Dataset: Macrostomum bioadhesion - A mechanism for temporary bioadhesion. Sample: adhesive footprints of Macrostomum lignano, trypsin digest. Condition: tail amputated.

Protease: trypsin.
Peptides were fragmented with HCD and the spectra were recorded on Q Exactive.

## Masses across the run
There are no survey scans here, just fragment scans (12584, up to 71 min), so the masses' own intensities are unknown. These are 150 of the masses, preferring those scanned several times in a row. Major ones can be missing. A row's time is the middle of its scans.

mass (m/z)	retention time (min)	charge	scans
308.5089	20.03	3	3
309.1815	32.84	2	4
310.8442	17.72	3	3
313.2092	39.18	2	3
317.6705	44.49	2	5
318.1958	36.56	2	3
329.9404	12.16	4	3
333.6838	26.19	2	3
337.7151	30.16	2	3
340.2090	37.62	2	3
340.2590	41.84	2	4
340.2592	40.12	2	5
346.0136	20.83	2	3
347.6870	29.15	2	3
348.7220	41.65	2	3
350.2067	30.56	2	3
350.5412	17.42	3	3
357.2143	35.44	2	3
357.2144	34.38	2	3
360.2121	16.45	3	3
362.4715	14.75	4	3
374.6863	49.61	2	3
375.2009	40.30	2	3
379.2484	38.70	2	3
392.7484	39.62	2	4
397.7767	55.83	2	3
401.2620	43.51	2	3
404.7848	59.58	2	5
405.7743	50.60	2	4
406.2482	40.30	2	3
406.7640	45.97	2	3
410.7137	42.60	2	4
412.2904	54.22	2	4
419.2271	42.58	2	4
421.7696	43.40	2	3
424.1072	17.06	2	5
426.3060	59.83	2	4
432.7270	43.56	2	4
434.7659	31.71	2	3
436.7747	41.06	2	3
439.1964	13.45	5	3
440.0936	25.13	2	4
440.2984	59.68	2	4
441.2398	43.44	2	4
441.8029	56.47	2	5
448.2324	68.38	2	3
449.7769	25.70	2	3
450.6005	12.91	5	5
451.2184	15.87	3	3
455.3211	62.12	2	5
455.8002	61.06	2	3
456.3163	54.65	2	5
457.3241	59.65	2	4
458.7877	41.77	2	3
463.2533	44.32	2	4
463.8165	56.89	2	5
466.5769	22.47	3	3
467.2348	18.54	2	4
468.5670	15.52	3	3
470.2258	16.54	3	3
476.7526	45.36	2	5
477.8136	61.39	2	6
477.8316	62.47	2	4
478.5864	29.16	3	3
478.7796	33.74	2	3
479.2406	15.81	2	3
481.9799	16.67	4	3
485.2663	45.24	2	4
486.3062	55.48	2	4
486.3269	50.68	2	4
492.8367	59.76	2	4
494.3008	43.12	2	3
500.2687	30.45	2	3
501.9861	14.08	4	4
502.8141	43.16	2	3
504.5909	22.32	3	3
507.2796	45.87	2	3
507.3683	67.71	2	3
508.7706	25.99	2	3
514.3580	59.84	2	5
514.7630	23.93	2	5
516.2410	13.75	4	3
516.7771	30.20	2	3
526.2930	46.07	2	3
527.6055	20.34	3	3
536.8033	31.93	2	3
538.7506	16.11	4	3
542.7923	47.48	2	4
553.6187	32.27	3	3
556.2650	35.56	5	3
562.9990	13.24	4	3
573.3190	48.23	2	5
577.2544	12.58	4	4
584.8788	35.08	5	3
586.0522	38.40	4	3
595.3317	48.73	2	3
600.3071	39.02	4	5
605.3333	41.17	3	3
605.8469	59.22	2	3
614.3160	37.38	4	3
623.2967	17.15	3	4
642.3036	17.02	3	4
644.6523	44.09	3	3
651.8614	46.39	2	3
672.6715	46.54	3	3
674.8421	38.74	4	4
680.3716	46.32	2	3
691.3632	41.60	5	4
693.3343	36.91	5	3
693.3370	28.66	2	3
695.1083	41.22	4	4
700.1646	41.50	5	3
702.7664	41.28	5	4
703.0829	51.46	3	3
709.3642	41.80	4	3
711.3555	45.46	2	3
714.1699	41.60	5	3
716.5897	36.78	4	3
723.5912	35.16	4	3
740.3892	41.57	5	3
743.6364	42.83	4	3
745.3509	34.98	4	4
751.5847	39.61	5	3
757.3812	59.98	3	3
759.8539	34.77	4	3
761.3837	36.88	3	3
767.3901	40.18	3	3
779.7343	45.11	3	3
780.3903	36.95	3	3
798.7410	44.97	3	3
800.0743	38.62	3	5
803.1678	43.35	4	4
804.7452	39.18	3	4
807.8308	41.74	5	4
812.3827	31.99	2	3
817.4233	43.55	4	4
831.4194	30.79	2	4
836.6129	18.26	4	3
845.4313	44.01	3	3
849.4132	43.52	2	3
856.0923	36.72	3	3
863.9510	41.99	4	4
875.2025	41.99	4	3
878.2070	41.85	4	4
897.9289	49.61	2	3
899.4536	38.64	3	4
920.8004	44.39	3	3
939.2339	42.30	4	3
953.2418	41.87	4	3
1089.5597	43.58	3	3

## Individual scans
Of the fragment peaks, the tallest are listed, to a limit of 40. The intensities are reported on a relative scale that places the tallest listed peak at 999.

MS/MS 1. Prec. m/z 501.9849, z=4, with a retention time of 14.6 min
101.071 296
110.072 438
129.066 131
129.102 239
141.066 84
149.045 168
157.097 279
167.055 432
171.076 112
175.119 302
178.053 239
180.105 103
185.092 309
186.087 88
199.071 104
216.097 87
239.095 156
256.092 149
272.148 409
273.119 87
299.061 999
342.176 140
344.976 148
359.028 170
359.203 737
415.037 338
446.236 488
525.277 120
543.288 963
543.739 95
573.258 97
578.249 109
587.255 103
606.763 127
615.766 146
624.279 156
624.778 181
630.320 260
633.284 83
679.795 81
Peptide: [Carbamidomethyl]-QSLGHGQHGSGSGQSPSPSR
Est. probability: 0.40
Fragment ions: imm Q 101.07, imm H 110.07, int(SP-CO) 157.10, y1 175.12, y3++ 180.11, int(SP) 185.09, b1 186.09, int(QS) 216.10, b2-NH3 256.09, y5++ 272.15, b2 273.12, y3-NH3 342.18, y3 359.20, y4 446.24, y5-H2O 525.28, y5 543.29, b11-NH3++ 543.74, b12-NH3++ 587.26, b13-NH3++ 615.77, b13++ 624.28, b13++ iso1 624.78, y6 630.32, b14-NH3++ 679.80

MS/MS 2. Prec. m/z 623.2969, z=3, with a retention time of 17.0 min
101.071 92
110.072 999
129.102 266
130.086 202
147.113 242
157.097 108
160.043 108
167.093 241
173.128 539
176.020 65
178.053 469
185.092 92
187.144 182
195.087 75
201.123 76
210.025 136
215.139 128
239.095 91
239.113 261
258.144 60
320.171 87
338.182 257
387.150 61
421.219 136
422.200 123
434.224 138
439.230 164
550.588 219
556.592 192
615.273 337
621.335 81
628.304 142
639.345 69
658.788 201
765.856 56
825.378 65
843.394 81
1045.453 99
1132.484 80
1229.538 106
Peptide: TVHTLSPSSDSQH[Carbamidomethyl]GTEK
Est. probability: 0.75
Fragment ions: imm Q 101.07, imm H 110.07, y1-H2O 129.10, y1-NH3 130.09, y1 147.11, int(SP-CO) 157.10, a2 173.13, int(SP) 185.09, int(TL-CO) 187.14, b2 201.12, int(TL) 215.14, int(HT) 239.11, y2-H2O 258.14, b3 338.18, int(PSSD) 387.15, b4-H2O 421.22, y7++ 422.20, y4 434.22, b4 439.23, y15+++ 556.59, y11++ 615.27, b6-H2O 621.34, y5 628.30, b6 639.35, y12++ 658.79, y14++ 765.86, y7-H2O 825.38, y7 843.39, y9 1045.45, y10 1132.48, y11 1229.54

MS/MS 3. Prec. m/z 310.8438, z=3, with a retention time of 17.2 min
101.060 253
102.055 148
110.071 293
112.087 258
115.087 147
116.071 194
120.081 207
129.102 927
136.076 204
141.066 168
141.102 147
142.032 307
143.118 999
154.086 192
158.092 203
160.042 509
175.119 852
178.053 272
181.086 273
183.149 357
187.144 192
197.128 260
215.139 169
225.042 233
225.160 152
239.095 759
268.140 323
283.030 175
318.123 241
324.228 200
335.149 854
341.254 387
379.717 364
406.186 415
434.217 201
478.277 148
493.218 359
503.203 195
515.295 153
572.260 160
Peptide: KIVPSAC[Carbamidomethyl]R
Est. probability: 0.99
Fragment ions: imm R-NH3 112.09, y1-NH3 158.09, y1 175.12, b2-NH3 225.16, y2-NH3 318.12, b3-NH3 324.23, y2 335.15, b3 341.25, y3 406.19, y4 493.22, y5-H2O 572.26

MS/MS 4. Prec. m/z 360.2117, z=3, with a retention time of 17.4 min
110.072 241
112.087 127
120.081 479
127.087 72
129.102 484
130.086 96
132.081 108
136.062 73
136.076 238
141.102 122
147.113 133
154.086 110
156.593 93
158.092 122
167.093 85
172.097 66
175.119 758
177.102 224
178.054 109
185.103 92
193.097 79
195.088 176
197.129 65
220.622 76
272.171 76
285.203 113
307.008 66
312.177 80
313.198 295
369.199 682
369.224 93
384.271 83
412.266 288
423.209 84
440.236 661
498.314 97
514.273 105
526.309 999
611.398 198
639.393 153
Peptide: [Carbamidomethyl]-RVVNIAGHR
Est. probability: 0.65
Fragment ions: imm H 110.07, imm R-NH3 112.09, y2++ 156.59, y1-NH3 158.09, int(GH-CO) 167.09, y1 175.12, y3++ 185.10, int(GH) 195.09, y4++ 220.62, a2 285.20, y2 312.18, b2 313.20, y3 369.20, a3 384.27, b3 412.27, y4-NH3 423.21, y4 440.24, a4 498.31, b4 526.31, a5 611.40, b5 639.39

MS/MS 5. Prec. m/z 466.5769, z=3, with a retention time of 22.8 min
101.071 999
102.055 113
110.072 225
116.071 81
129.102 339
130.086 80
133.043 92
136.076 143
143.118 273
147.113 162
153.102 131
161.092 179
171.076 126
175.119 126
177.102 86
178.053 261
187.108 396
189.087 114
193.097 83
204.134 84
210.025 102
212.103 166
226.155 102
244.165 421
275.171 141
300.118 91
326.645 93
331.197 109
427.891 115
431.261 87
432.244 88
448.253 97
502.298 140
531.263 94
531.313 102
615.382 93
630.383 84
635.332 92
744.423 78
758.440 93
Peptide: [Carbamidomethyl]-APNYHQVVTSPK
Est. probability: 0.90
Fragment ions: a1 101.07, imm H 110.07, y1-H2O 129.10, y1-NH3 130.09, imm Y 136.08, y1 147.11, int(TS-CO) 161.09, int(TS-H2O) 171.08, int(TS) 189.09, int(PN) 212.10, y2-H2O 226.16, y2 244.17, y3 331.20, y4 432.24, y8++ 448.25, y5 531.31, y6 630.38, y11++ 635.33, y7 758.44

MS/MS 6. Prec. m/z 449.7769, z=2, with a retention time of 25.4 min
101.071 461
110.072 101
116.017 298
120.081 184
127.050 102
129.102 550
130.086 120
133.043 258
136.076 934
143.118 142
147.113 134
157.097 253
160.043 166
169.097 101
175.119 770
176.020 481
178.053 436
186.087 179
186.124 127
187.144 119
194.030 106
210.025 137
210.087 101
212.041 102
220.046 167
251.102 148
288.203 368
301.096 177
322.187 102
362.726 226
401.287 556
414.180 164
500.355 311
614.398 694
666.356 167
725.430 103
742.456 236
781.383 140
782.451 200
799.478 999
Peptide: VGQNVIIR
Est. probability: 0.99
Fragment ions: imm Q 101.07, a2 129.10, b2 157.10, y1 175.12, int(GQ) 186.09, y2 288.20, y3 401.29, y4 500.36, y5 614.40, y6-NH3 725.43, y6 742.46, y7-NH3 782.45, y7 799.48

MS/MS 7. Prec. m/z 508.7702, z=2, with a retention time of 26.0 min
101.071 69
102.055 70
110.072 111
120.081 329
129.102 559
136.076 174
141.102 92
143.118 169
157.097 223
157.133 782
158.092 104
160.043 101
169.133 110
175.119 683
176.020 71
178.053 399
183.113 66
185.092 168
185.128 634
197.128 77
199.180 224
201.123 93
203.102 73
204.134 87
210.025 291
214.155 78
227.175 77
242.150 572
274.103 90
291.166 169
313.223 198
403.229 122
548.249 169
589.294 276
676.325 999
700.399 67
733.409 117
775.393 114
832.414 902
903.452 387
Peptide: LAGVSGEIDR
Est. probability: 0.99
Fragment ions: imm E 102.06, int(GV-CO) 129.10, int(GV) 157.10, a2 157.13, y1-NH3 158.09, y1 175.12, b2 185.13, a3 214.16, b3 242.15, int(SGE) 274.10, y3 403.23, y5 589.29, y6 676.33, y7 775.39, y8 832.41, y9 903.45

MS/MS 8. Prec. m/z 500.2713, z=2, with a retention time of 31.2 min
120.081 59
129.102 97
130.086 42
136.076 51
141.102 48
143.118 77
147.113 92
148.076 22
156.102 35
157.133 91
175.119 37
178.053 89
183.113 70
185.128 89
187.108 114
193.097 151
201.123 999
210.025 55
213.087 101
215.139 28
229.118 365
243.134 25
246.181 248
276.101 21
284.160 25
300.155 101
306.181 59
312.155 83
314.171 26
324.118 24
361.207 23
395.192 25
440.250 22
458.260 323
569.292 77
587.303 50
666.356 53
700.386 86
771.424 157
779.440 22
Peptide: DLALEPDVK
Est. probability: 0.99
Fragment ions: y1-H2O 129.10, y1-NH3 130.09, y1 147.11, int(LA-CO) 157.13, int(LA) 185.13, a2 201.12, int(PD) 213.09, int(LE-CO) 215.14, b2 229.12, int(LE) 243.13, y2 246.18, b3 300.16, int(PDV) 312.16, int(ALE) 314.17, y3 361.21, y4-H2O 440.25, y4 458.26, y5-H2O 569.29, y5 587.30, y6 700.39, y7 771.42

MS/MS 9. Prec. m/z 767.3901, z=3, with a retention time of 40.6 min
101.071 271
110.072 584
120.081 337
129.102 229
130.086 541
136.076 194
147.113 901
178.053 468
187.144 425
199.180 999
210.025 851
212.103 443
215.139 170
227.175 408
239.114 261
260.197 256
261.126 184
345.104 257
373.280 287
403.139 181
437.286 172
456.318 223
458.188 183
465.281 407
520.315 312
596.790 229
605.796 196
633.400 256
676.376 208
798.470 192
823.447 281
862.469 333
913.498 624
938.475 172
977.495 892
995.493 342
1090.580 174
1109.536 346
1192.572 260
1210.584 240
Peptide: IITHPNFN[Deamidated]GNTLDNDIM[Oxidation]LIK
Est. probability: 0.99
Fragment ions: imm H 110.07, imm F 120.08, y1-H2O 129.10, y1-NH3 130.09, y1 147.11, y3++ 187.14, a2 199.18, int(PN) 212.10, int(IT) 215.14, b2 227.18, int(TH) 239.11, y2 260.20, int(IM[Oxidation]) 261.13, int(DND) 345.10, y3 373.28, a4 437.29, y4-CH4SO 456.32, int(LDND) 458.19, b4 465.28, y4 520.32, b11-H2O++ 596.79, b11++ 605.80, y5 633.40, b6 676.38, y7-CH4SO 798.47, b7 823.45, y7 862.47, y8-CH4SO 913.50, b8 938.48, y8 977.50, b9 995.49, y9 1090.58, b10 1109.54, b11-H2O 1192.57, b11 1210.58

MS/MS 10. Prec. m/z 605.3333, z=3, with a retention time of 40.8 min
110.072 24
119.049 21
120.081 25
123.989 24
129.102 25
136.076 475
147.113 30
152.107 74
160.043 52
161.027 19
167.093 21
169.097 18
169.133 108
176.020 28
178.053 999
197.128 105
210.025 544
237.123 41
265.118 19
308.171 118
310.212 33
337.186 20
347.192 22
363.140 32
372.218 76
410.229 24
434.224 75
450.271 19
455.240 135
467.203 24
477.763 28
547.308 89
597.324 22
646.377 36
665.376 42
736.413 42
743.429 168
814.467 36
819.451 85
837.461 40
Peptide: [Carbamidomethyl]-IHFPLATYAPVISAEK
Est. probability: 0.55
Lower-ranked matches: IH[Carbamidomethyl]FPLATYAPVISAEK 0.20
Same sequence; the site is what is uncertain.
Fragment ions for the first candidate: imm H 110.07, imm F 120.08, y1-H2O 129.10, imm Y 136.08, y1 147.11, int(AP) 169.10, int(PV-CO) 169.13, int(PV) 197.13, int(TY-CO) 237.12, int(TY) 265.12, b2 308.17, int(PVI) 310.21, y3 347.19, y7++ 372.22, b7-H2O++ 410.23, y4 434.22, b3 455.24, y5 547.31, int(PVISAE) 597.32, y6 646.38, b5 665.38, b6 736.41, y7 743.43, y8 814.47, b7-H2O 819.45, b7 837.46

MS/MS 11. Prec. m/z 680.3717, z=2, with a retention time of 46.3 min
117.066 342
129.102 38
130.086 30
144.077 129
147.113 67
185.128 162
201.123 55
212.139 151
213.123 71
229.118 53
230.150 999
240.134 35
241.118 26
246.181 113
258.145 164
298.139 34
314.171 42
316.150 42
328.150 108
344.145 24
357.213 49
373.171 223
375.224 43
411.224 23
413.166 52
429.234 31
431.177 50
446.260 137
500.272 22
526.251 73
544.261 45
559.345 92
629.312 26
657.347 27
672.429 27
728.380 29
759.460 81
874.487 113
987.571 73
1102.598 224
Peptide: [Carbamidomethyl]-SLDLDSIIAEVK
Est. probability: 0.65
Fragment ions: a1 117.07, y1-H2O 129.10, y1-NH3 130.09, y1 147.11, int(IA) 185.13, int(SI) 201.12, int(LD) 229.12, a2 230.15, b2-H2O 240.13, y2 246.18, b2 258.15, int(LDS-H2O) 298.14, int(IAE) 314.17, int(LDS) 316.15, int(DLD) 344.15, y3-H2O 357.21, b3 373.17, y3 375.22, y4-NH3 429.23, int(DLDS) 431.18, y4 446.26, y5 559.35, y6 672.43, y7 759.46, y8 874.49, y9 987.57, y10 1102.60

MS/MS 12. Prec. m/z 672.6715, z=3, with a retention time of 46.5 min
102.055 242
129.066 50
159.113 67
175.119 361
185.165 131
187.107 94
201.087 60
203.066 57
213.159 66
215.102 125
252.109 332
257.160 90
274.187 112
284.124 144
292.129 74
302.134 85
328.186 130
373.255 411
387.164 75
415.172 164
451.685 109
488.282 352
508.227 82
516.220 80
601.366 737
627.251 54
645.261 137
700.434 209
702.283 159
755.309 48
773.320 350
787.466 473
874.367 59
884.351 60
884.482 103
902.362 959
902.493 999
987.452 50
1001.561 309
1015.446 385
Peptide: [Carbamidomethyl]-GHYTEGAELVDSVLDVVR
Est. probability: 0.65
Lower-ranked matches: GH[Carbamidomethyl]YTEGAELVDSVLDVVR 0.10
Same sequence; the site is what is uncertain.
Fragment ions for the first candidate: imm E 102.06, int(GA) 129.07, int(SV-CO) 159.11, y1 175.12, int(LV-CO) 185.17, int(SV) 187.11, int(AE) 201.09, int(DS) 203.07, int(LV) 213.16, int(VD) 215.10, b2 252.11, y2-NH3 257.16, y2 274.19, int(VDS-H2O) 284.12, int(VDS) 302.13, int(LVD) 328.19, y3 373.26, b7++ 387.16, b3 415.17, b8++ 451.69, y4 488.28, b9++ 508.23, b4 516.22, y5 601.37, b5-H2O 627.25, b5 645.26, y6 700.43, b6 702.28, b7-H2O 755.31, b7 773.32, y7 787.47, a8 874.37, b8-H2O 884.35, y8-H2O 884.48, b8 902.36, y8 902.49, a9 987.45, y9 1001.56, b9 1015.45

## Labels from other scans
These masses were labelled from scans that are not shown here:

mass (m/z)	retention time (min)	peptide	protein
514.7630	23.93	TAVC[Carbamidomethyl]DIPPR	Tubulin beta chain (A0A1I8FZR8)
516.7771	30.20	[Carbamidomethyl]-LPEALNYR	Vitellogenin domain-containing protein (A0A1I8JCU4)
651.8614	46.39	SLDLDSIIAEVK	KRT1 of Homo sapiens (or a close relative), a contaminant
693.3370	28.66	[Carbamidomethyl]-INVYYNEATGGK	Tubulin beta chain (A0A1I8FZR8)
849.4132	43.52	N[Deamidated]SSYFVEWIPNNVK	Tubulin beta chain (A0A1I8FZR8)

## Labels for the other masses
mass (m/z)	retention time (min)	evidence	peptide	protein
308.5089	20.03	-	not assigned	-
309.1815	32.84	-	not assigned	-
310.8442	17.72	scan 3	KIVPSAC[Carbamidomethyl]R	Large ribosomal subunit protein uL2 (A0A1I8GTW6)
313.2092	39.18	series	probably an ethoxylated polymer, in a series 44.026 Da apart in neutral mass	-
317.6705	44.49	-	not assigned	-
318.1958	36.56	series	probably an ethoxylated polymer, in a series 44.026 Da apart in neutral mass	-
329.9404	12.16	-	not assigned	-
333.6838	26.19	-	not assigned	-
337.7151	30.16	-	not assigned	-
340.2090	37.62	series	probably an ethoxylated polymer, in a series 44.026 Da apart in neutral mass	-
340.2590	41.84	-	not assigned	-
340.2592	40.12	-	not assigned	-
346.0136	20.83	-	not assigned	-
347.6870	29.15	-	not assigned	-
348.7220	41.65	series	probably an ethoxylated polymer, in a series 44.026 Da apart in neutral mass	-
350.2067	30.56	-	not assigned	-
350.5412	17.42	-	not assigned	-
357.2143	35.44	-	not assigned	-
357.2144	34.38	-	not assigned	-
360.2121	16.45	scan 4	[Carbamidomethyl]-RVVNIAGHR (uncertain)	Zonadhesin (A0A1I8GP21), if the peptide is right
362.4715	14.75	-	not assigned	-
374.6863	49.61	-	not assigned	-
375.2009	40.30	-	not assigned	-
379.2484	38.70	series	probably an ethoxylated polymer, in a series 44.026 Da apart in neutral mass	-
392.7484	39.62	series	probably an ethoxylated polymer, in a series 44.026 Da apart in neutral mass	-
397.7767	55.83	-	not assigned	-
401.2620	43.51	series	probably an ethoxylated polymer, in a series 44.026 Da apart in neutral mass	-
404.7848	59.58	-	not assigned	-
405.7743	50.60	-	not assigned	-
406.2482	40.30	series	probably an ethoxylated polymer, in a series 44.026 Da apart in neutral mass	-
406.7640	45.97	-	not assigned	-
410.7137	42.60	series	probably an ethoxylated polymer, in a series 44.026 Da apart in neutral mass	-
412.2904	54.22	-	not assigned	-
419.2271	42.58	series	probably an ethoxylated polymer, in a series 44.026 Da apart in neutral mass	-
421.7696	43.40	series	probably an ethoxylated polymer, in a series 44.026 Da apart in neutral mass	-
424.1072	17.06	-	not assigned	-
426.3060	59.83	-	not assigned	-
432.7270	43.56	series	probably an ethoxylated polymer, in a series 44.026 Da apart in neutral mass	-
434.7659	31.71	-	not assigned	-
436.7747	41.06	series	probably an ethoxylated polymer, in a series 44.026 Da apart in neutral mass	-
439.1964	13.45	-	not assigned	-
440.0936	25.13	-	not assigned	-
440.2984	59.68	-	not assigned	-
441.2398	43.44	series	probably an ethoxylated polymer, in a series 44.026 Da apart in neutral mass	-
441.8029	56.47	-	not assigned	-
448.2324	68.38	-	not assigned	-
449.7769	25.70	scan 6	VGQNVIIR	WSC domain-containing protein (A0A1I8GCU5)
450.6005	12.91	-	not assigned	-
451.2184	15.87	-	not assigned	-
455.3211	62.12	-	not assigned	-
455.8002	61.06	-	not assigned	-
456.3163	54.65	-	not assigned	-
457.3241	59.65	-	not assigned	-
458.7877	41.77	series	probably an ethoxylated polymer, in a series 44.026 Da apart in neutral mass	-
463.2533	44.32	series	probably an ethoxylated polymer, in a series 44.026 Da apart in neutral mass	-
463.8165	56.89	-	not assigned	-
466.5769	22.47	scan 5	[Carbamidomethyl]-APNYHQVVTSPK	Vitellogenin domain-containing protein (A0A1I8JCU4)
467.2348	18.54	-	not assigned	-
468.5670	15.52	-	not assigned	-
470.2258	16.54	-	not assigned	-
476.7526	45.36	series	probably an ethoxylated polymer, in a series 44.026 Da apart in neutral mass	-
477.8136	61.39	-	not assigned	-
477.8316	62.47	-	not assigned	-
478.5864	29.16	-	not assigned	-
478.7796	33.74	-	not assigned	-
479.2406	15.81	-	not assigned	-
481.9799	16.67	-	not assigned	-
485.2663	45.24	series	probably an ethoxylated polymer, in a series 44.026 Da apart in neutral mass	-
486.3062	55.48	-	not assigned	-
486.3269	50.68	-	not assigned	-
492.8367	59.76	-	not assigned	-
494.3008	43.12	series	probably an ethoxylated polymer, in a series 44.026 Da apart in neutral mass	-
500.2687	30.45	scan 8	DLALEPDVK	VWFA domain-containing protein (A0A1I8H6R5)
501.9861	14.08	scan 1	[Carbamidomethyl]-QSLGHGQHGSGSGQSPSPSR (only a guess)	HRNR of Homo sapiens, a contaminant, if the peptide is right
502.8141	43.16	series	probably an ethoxylated polymer, in a series 44.026 Da apart in neutral mass	-
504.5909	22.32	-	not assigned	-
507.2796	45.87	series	probably an ethoxylated polymer, in a series 44.026 Da apart in neutral mass	-
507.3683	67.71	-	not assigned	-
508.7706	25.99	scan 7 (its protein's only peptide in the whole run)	LAGVSGEIDR	Tektin (A0A267DYJ2) (rests on one peptide)
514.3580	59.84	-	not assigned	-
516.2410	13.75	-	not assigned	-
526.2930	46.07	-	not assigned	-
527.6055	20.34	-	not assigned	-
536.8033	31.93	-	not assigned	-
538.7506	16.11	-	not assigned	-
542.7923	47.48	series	probably an ethoxylated polymer, in a series 44.026 Da apart in neutral mass	-
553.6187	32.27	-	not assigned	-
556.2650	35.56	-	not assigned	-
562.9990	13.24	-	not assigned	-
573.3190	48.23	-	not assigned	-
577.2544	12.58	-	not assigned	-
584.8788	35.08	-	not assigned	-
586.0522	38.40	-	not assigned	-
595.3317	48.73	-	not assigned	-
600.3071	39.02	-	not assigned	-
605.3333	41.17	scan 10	[Carbamidomethyl]-IHFPLATYAPVISAEK (uncertain)	Tubulin alpha chain (A0A267EEU7), if the peptide is right
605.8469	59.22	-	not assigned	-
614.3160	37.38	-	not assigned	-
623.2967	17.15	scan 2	TVHTLSPSSDSQH[Carbamidomethyl]GTEK (uncertain)	VWFD domain-containing protein (A0A267G4B8), if the peptide is right
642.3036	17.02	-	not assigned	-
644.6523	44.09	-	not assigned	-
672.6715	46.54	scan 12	[Carbamidomethyl]-GHYTEGAELVDSVLDVVR (uncertain)	Tubulin beta chain (A0A1I8FZR8), if the peptide is right
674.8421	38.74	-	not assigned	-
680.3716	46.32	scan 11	[Carbamidomethyl]-SLDLDSIIAEVK (uncertain)	KRT1 of Homo sapiens (or a close relative), a contaminant, if the peptide is right
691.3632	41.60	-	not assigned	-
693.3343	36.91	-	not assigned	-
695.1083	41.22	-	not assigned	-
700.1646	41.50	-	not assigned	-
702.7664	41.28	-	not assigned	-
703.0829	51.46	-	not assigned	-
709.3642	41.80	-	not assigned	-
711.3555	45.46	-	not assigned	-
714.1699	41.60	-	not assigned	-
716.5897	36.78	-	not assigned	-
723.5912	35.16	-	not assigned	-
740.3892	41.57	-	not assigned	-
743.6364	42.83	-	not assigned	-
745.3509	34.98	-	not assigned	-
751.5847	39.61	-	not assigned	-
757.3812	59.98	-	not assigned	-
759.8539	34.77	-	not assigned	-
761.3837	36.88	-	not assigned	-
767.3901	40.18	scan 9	IITHPNFN[Deamidated]GNTLDNDIM[Oxidation]LIK	Trypsin (P00761) of Sus scrofa, a contaminant
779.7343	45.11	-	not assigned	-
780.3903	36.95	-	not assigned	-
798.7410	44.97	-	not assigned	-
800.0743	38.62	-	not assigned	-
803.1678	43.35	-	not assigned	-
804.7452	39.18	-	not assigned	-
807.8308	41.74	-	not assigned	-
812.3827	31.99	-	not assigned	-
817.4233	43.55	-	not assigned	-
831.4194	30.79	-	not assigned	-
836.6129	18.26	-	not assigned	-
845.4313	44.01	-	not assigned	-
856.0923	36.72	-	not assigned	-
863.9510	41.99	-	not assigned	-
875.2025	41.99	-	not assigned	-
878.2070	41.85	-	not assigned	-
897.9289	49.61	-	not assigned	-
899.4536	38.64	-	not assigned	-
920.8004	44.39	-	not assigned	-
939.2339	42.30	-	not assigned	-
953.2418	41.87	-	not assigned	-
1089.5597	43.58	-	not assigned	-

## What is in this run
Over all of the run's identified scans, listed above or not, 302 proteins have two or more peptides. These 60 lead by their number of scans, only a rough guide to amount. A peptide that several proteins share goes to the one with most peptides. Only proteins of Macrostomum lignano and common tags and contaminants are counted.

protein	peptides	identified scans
Trypsin (P00761, Sus scrofa), a common contaminant	16	292
Vitellogenin domain-containing protein (A0A1I8JCU4)	90	230
VWFD domain-containing protein (BOX15_Mlig008746g5, A0A267G4B8)	83	153
VWFA domain-containing protein (A0A1I8G8D6)	110	144
VWFD domain-containing protein (A0A1I8GGF5)	87	129
GON domain-containing protein (A0A1I8G1P9)	83	110
WSC domain-containing protein (BOX15_Mlig032065g1, A0A267G580)	54	94
SCO-spondin (BOX15_Mlig000138g1, A0A267FNX5)	52	83
VWFA domain-containing protein (BOX15_Mlig022224g1, A0A267GJ37)	47	73
Keratin, type II cytoskeletal 1 (KRT1, P04264, Homo sapiens), a common contaminant	37	71
VWFA domain-containing protein (BOX15_Mlig011403g2, A0A267FF17)	41	65
Tubulin beta chain (A0A1I8FZR8)	24	63
Vitellogenin domain-containing protein (BOX15_Mlig024341g3, A0A267GF58)	46	59
Tubulin alpha chain (BOX15_Mlig020414g1, A0A267EEU7)	28	58
VWFA domain-containing protein (A0A1I8JFZ9)	35	49
Uncharacterized protein (BOX15_Mlig025420g2, A0A267GDJ0)	45	48
VWFD domain-containing protein (BOX15_Mlig026472g1, A0A267H9D8)	32	45
VWFD domain-containing protein (BOX15_Mlig026350g1, A0A267GUZ7)	31	35
Keratin, type I cytoskeletal 10 (KRT10, P13645, Homo sapiens), a common contaminant	24	34
Ig-like domain-containing protein (A0A1I8I158)	22	33
MACPF domain-containing protein (BOX15_Mlig022132g2, A0A267E1U5)	27	31
Keratin, type I cytoskeletal 9 (KRT9, P35527, Homo sapiens), a common contaminant	21	30
VWFA domain-containing protein (A0A1I8H6R5)	16	25
SHSP domain-containing protein (BOX15_Mlig011207g2, A0A267EKQ7)	13	25
Keratin, type II cytoskeletal 2 epidermal (KRT2, P35908, Homo sapiens), a common contaminant	19	23
SUEL-type lectin domain-containing protein (A0A1I8JL43)	19	22
Uncharacterized protein (BOX15_Mlig016097g2, A0A267E6R9)	19	21
CUB domain-containing protein (BOX15_Mlig033186g1, A0A267GF93)	20	20
VWFA domain-containing protein (BOX15_Mlig028212g1, A0A267GD50)	12	20
ADP/ATP translocase (BOX15_Mlig015634g1, A0A267FYQ0)	12	20
Adenosylhomocysteinase (BOX15_Mlig007282g1, A0A267DL78)	14	19
CUB domain-containing protein (A0A1I8GBD5)	9	17
Heat shock protein 90 (hsp90, A0A0M4HFL9)	13	16
Protein disulfide-isomerase (A0A1I8HRX2)	13	15
Malate dehydrogenase (A0A1I8HS03)	9	15
ATP synthase subunit alpha (A0A1I8I806)	12	14
ATP synthase subunit beta (A0A1I8ILV0)	9	14
Actin (BOX15_Mlig032221g1, A0A267GD08)	9	14
Uncharacterized protein (BOX15_Mlig032370g3, A0A267GBY9)	3	14
DHC_N1 domain-containing protein (A0A1I8HMD7)	13	13
Cubilin (A0A1I8IDT4)	10	13
Elongation factor 1-alpha (A0A1I8GGZ6)	7	13
Heat shock cognate 71 kDa protein (A0A1I8I9V9)	11	12
WSC domain-containing protein (BOX15_Mlig020147g1, A0A267EIJ4)	9	12
Uncharacterized protein (BOX15_Mlig007489g2, A0A267ETH5)	9	12
Uncharacterized protein (BOX15_Mlig007627g1, A0A267ENW8)	9	12
Hornerin (HRNR, Q86YZ3, Homo sapiens), a common contaminant	6	12
Uncharacterized protein (BOX15_Mlig029205g1, A0A267EB74)	6	12
Uncharacterized protein (BOX15_Mlig010738g1, A0A267EIW4)	11	11
Tr-type G domain-containing protein (A0A1I8GCB3)	11	11
SUEL-type lectin domain-containing protein (BOX15_Mlig000911g9, A0A267DD95)	10	11
BiP (A0A1I8H5I1)	10	11
ANK_REP_REGION domain-containing protein (A0A1I8IA76)	6	11
Uncharacterized protein (BOX15_Mlig017599g1, A0A267EEH9)	5	11
WSC domain-containing protein (BOX15_Mlig000253g7, A0A267FNB3)	9	10
14_3_3 domain-containing protein (A0A1I8IT57)	8	10
40S ribosomal protein S8 (BOX15_Mlig003328g1, A0A267G1U1)	8	10
MACPF domain-containing protein (BOX15_Mlig027585g1, A0A267FHC7)	7	10
Calmodulin (A0A1I8HMP7)	6	10
Peptidase S1 domain-containing protein (BOX15_Mlig007235g4, A0A267FJZ0)	5	10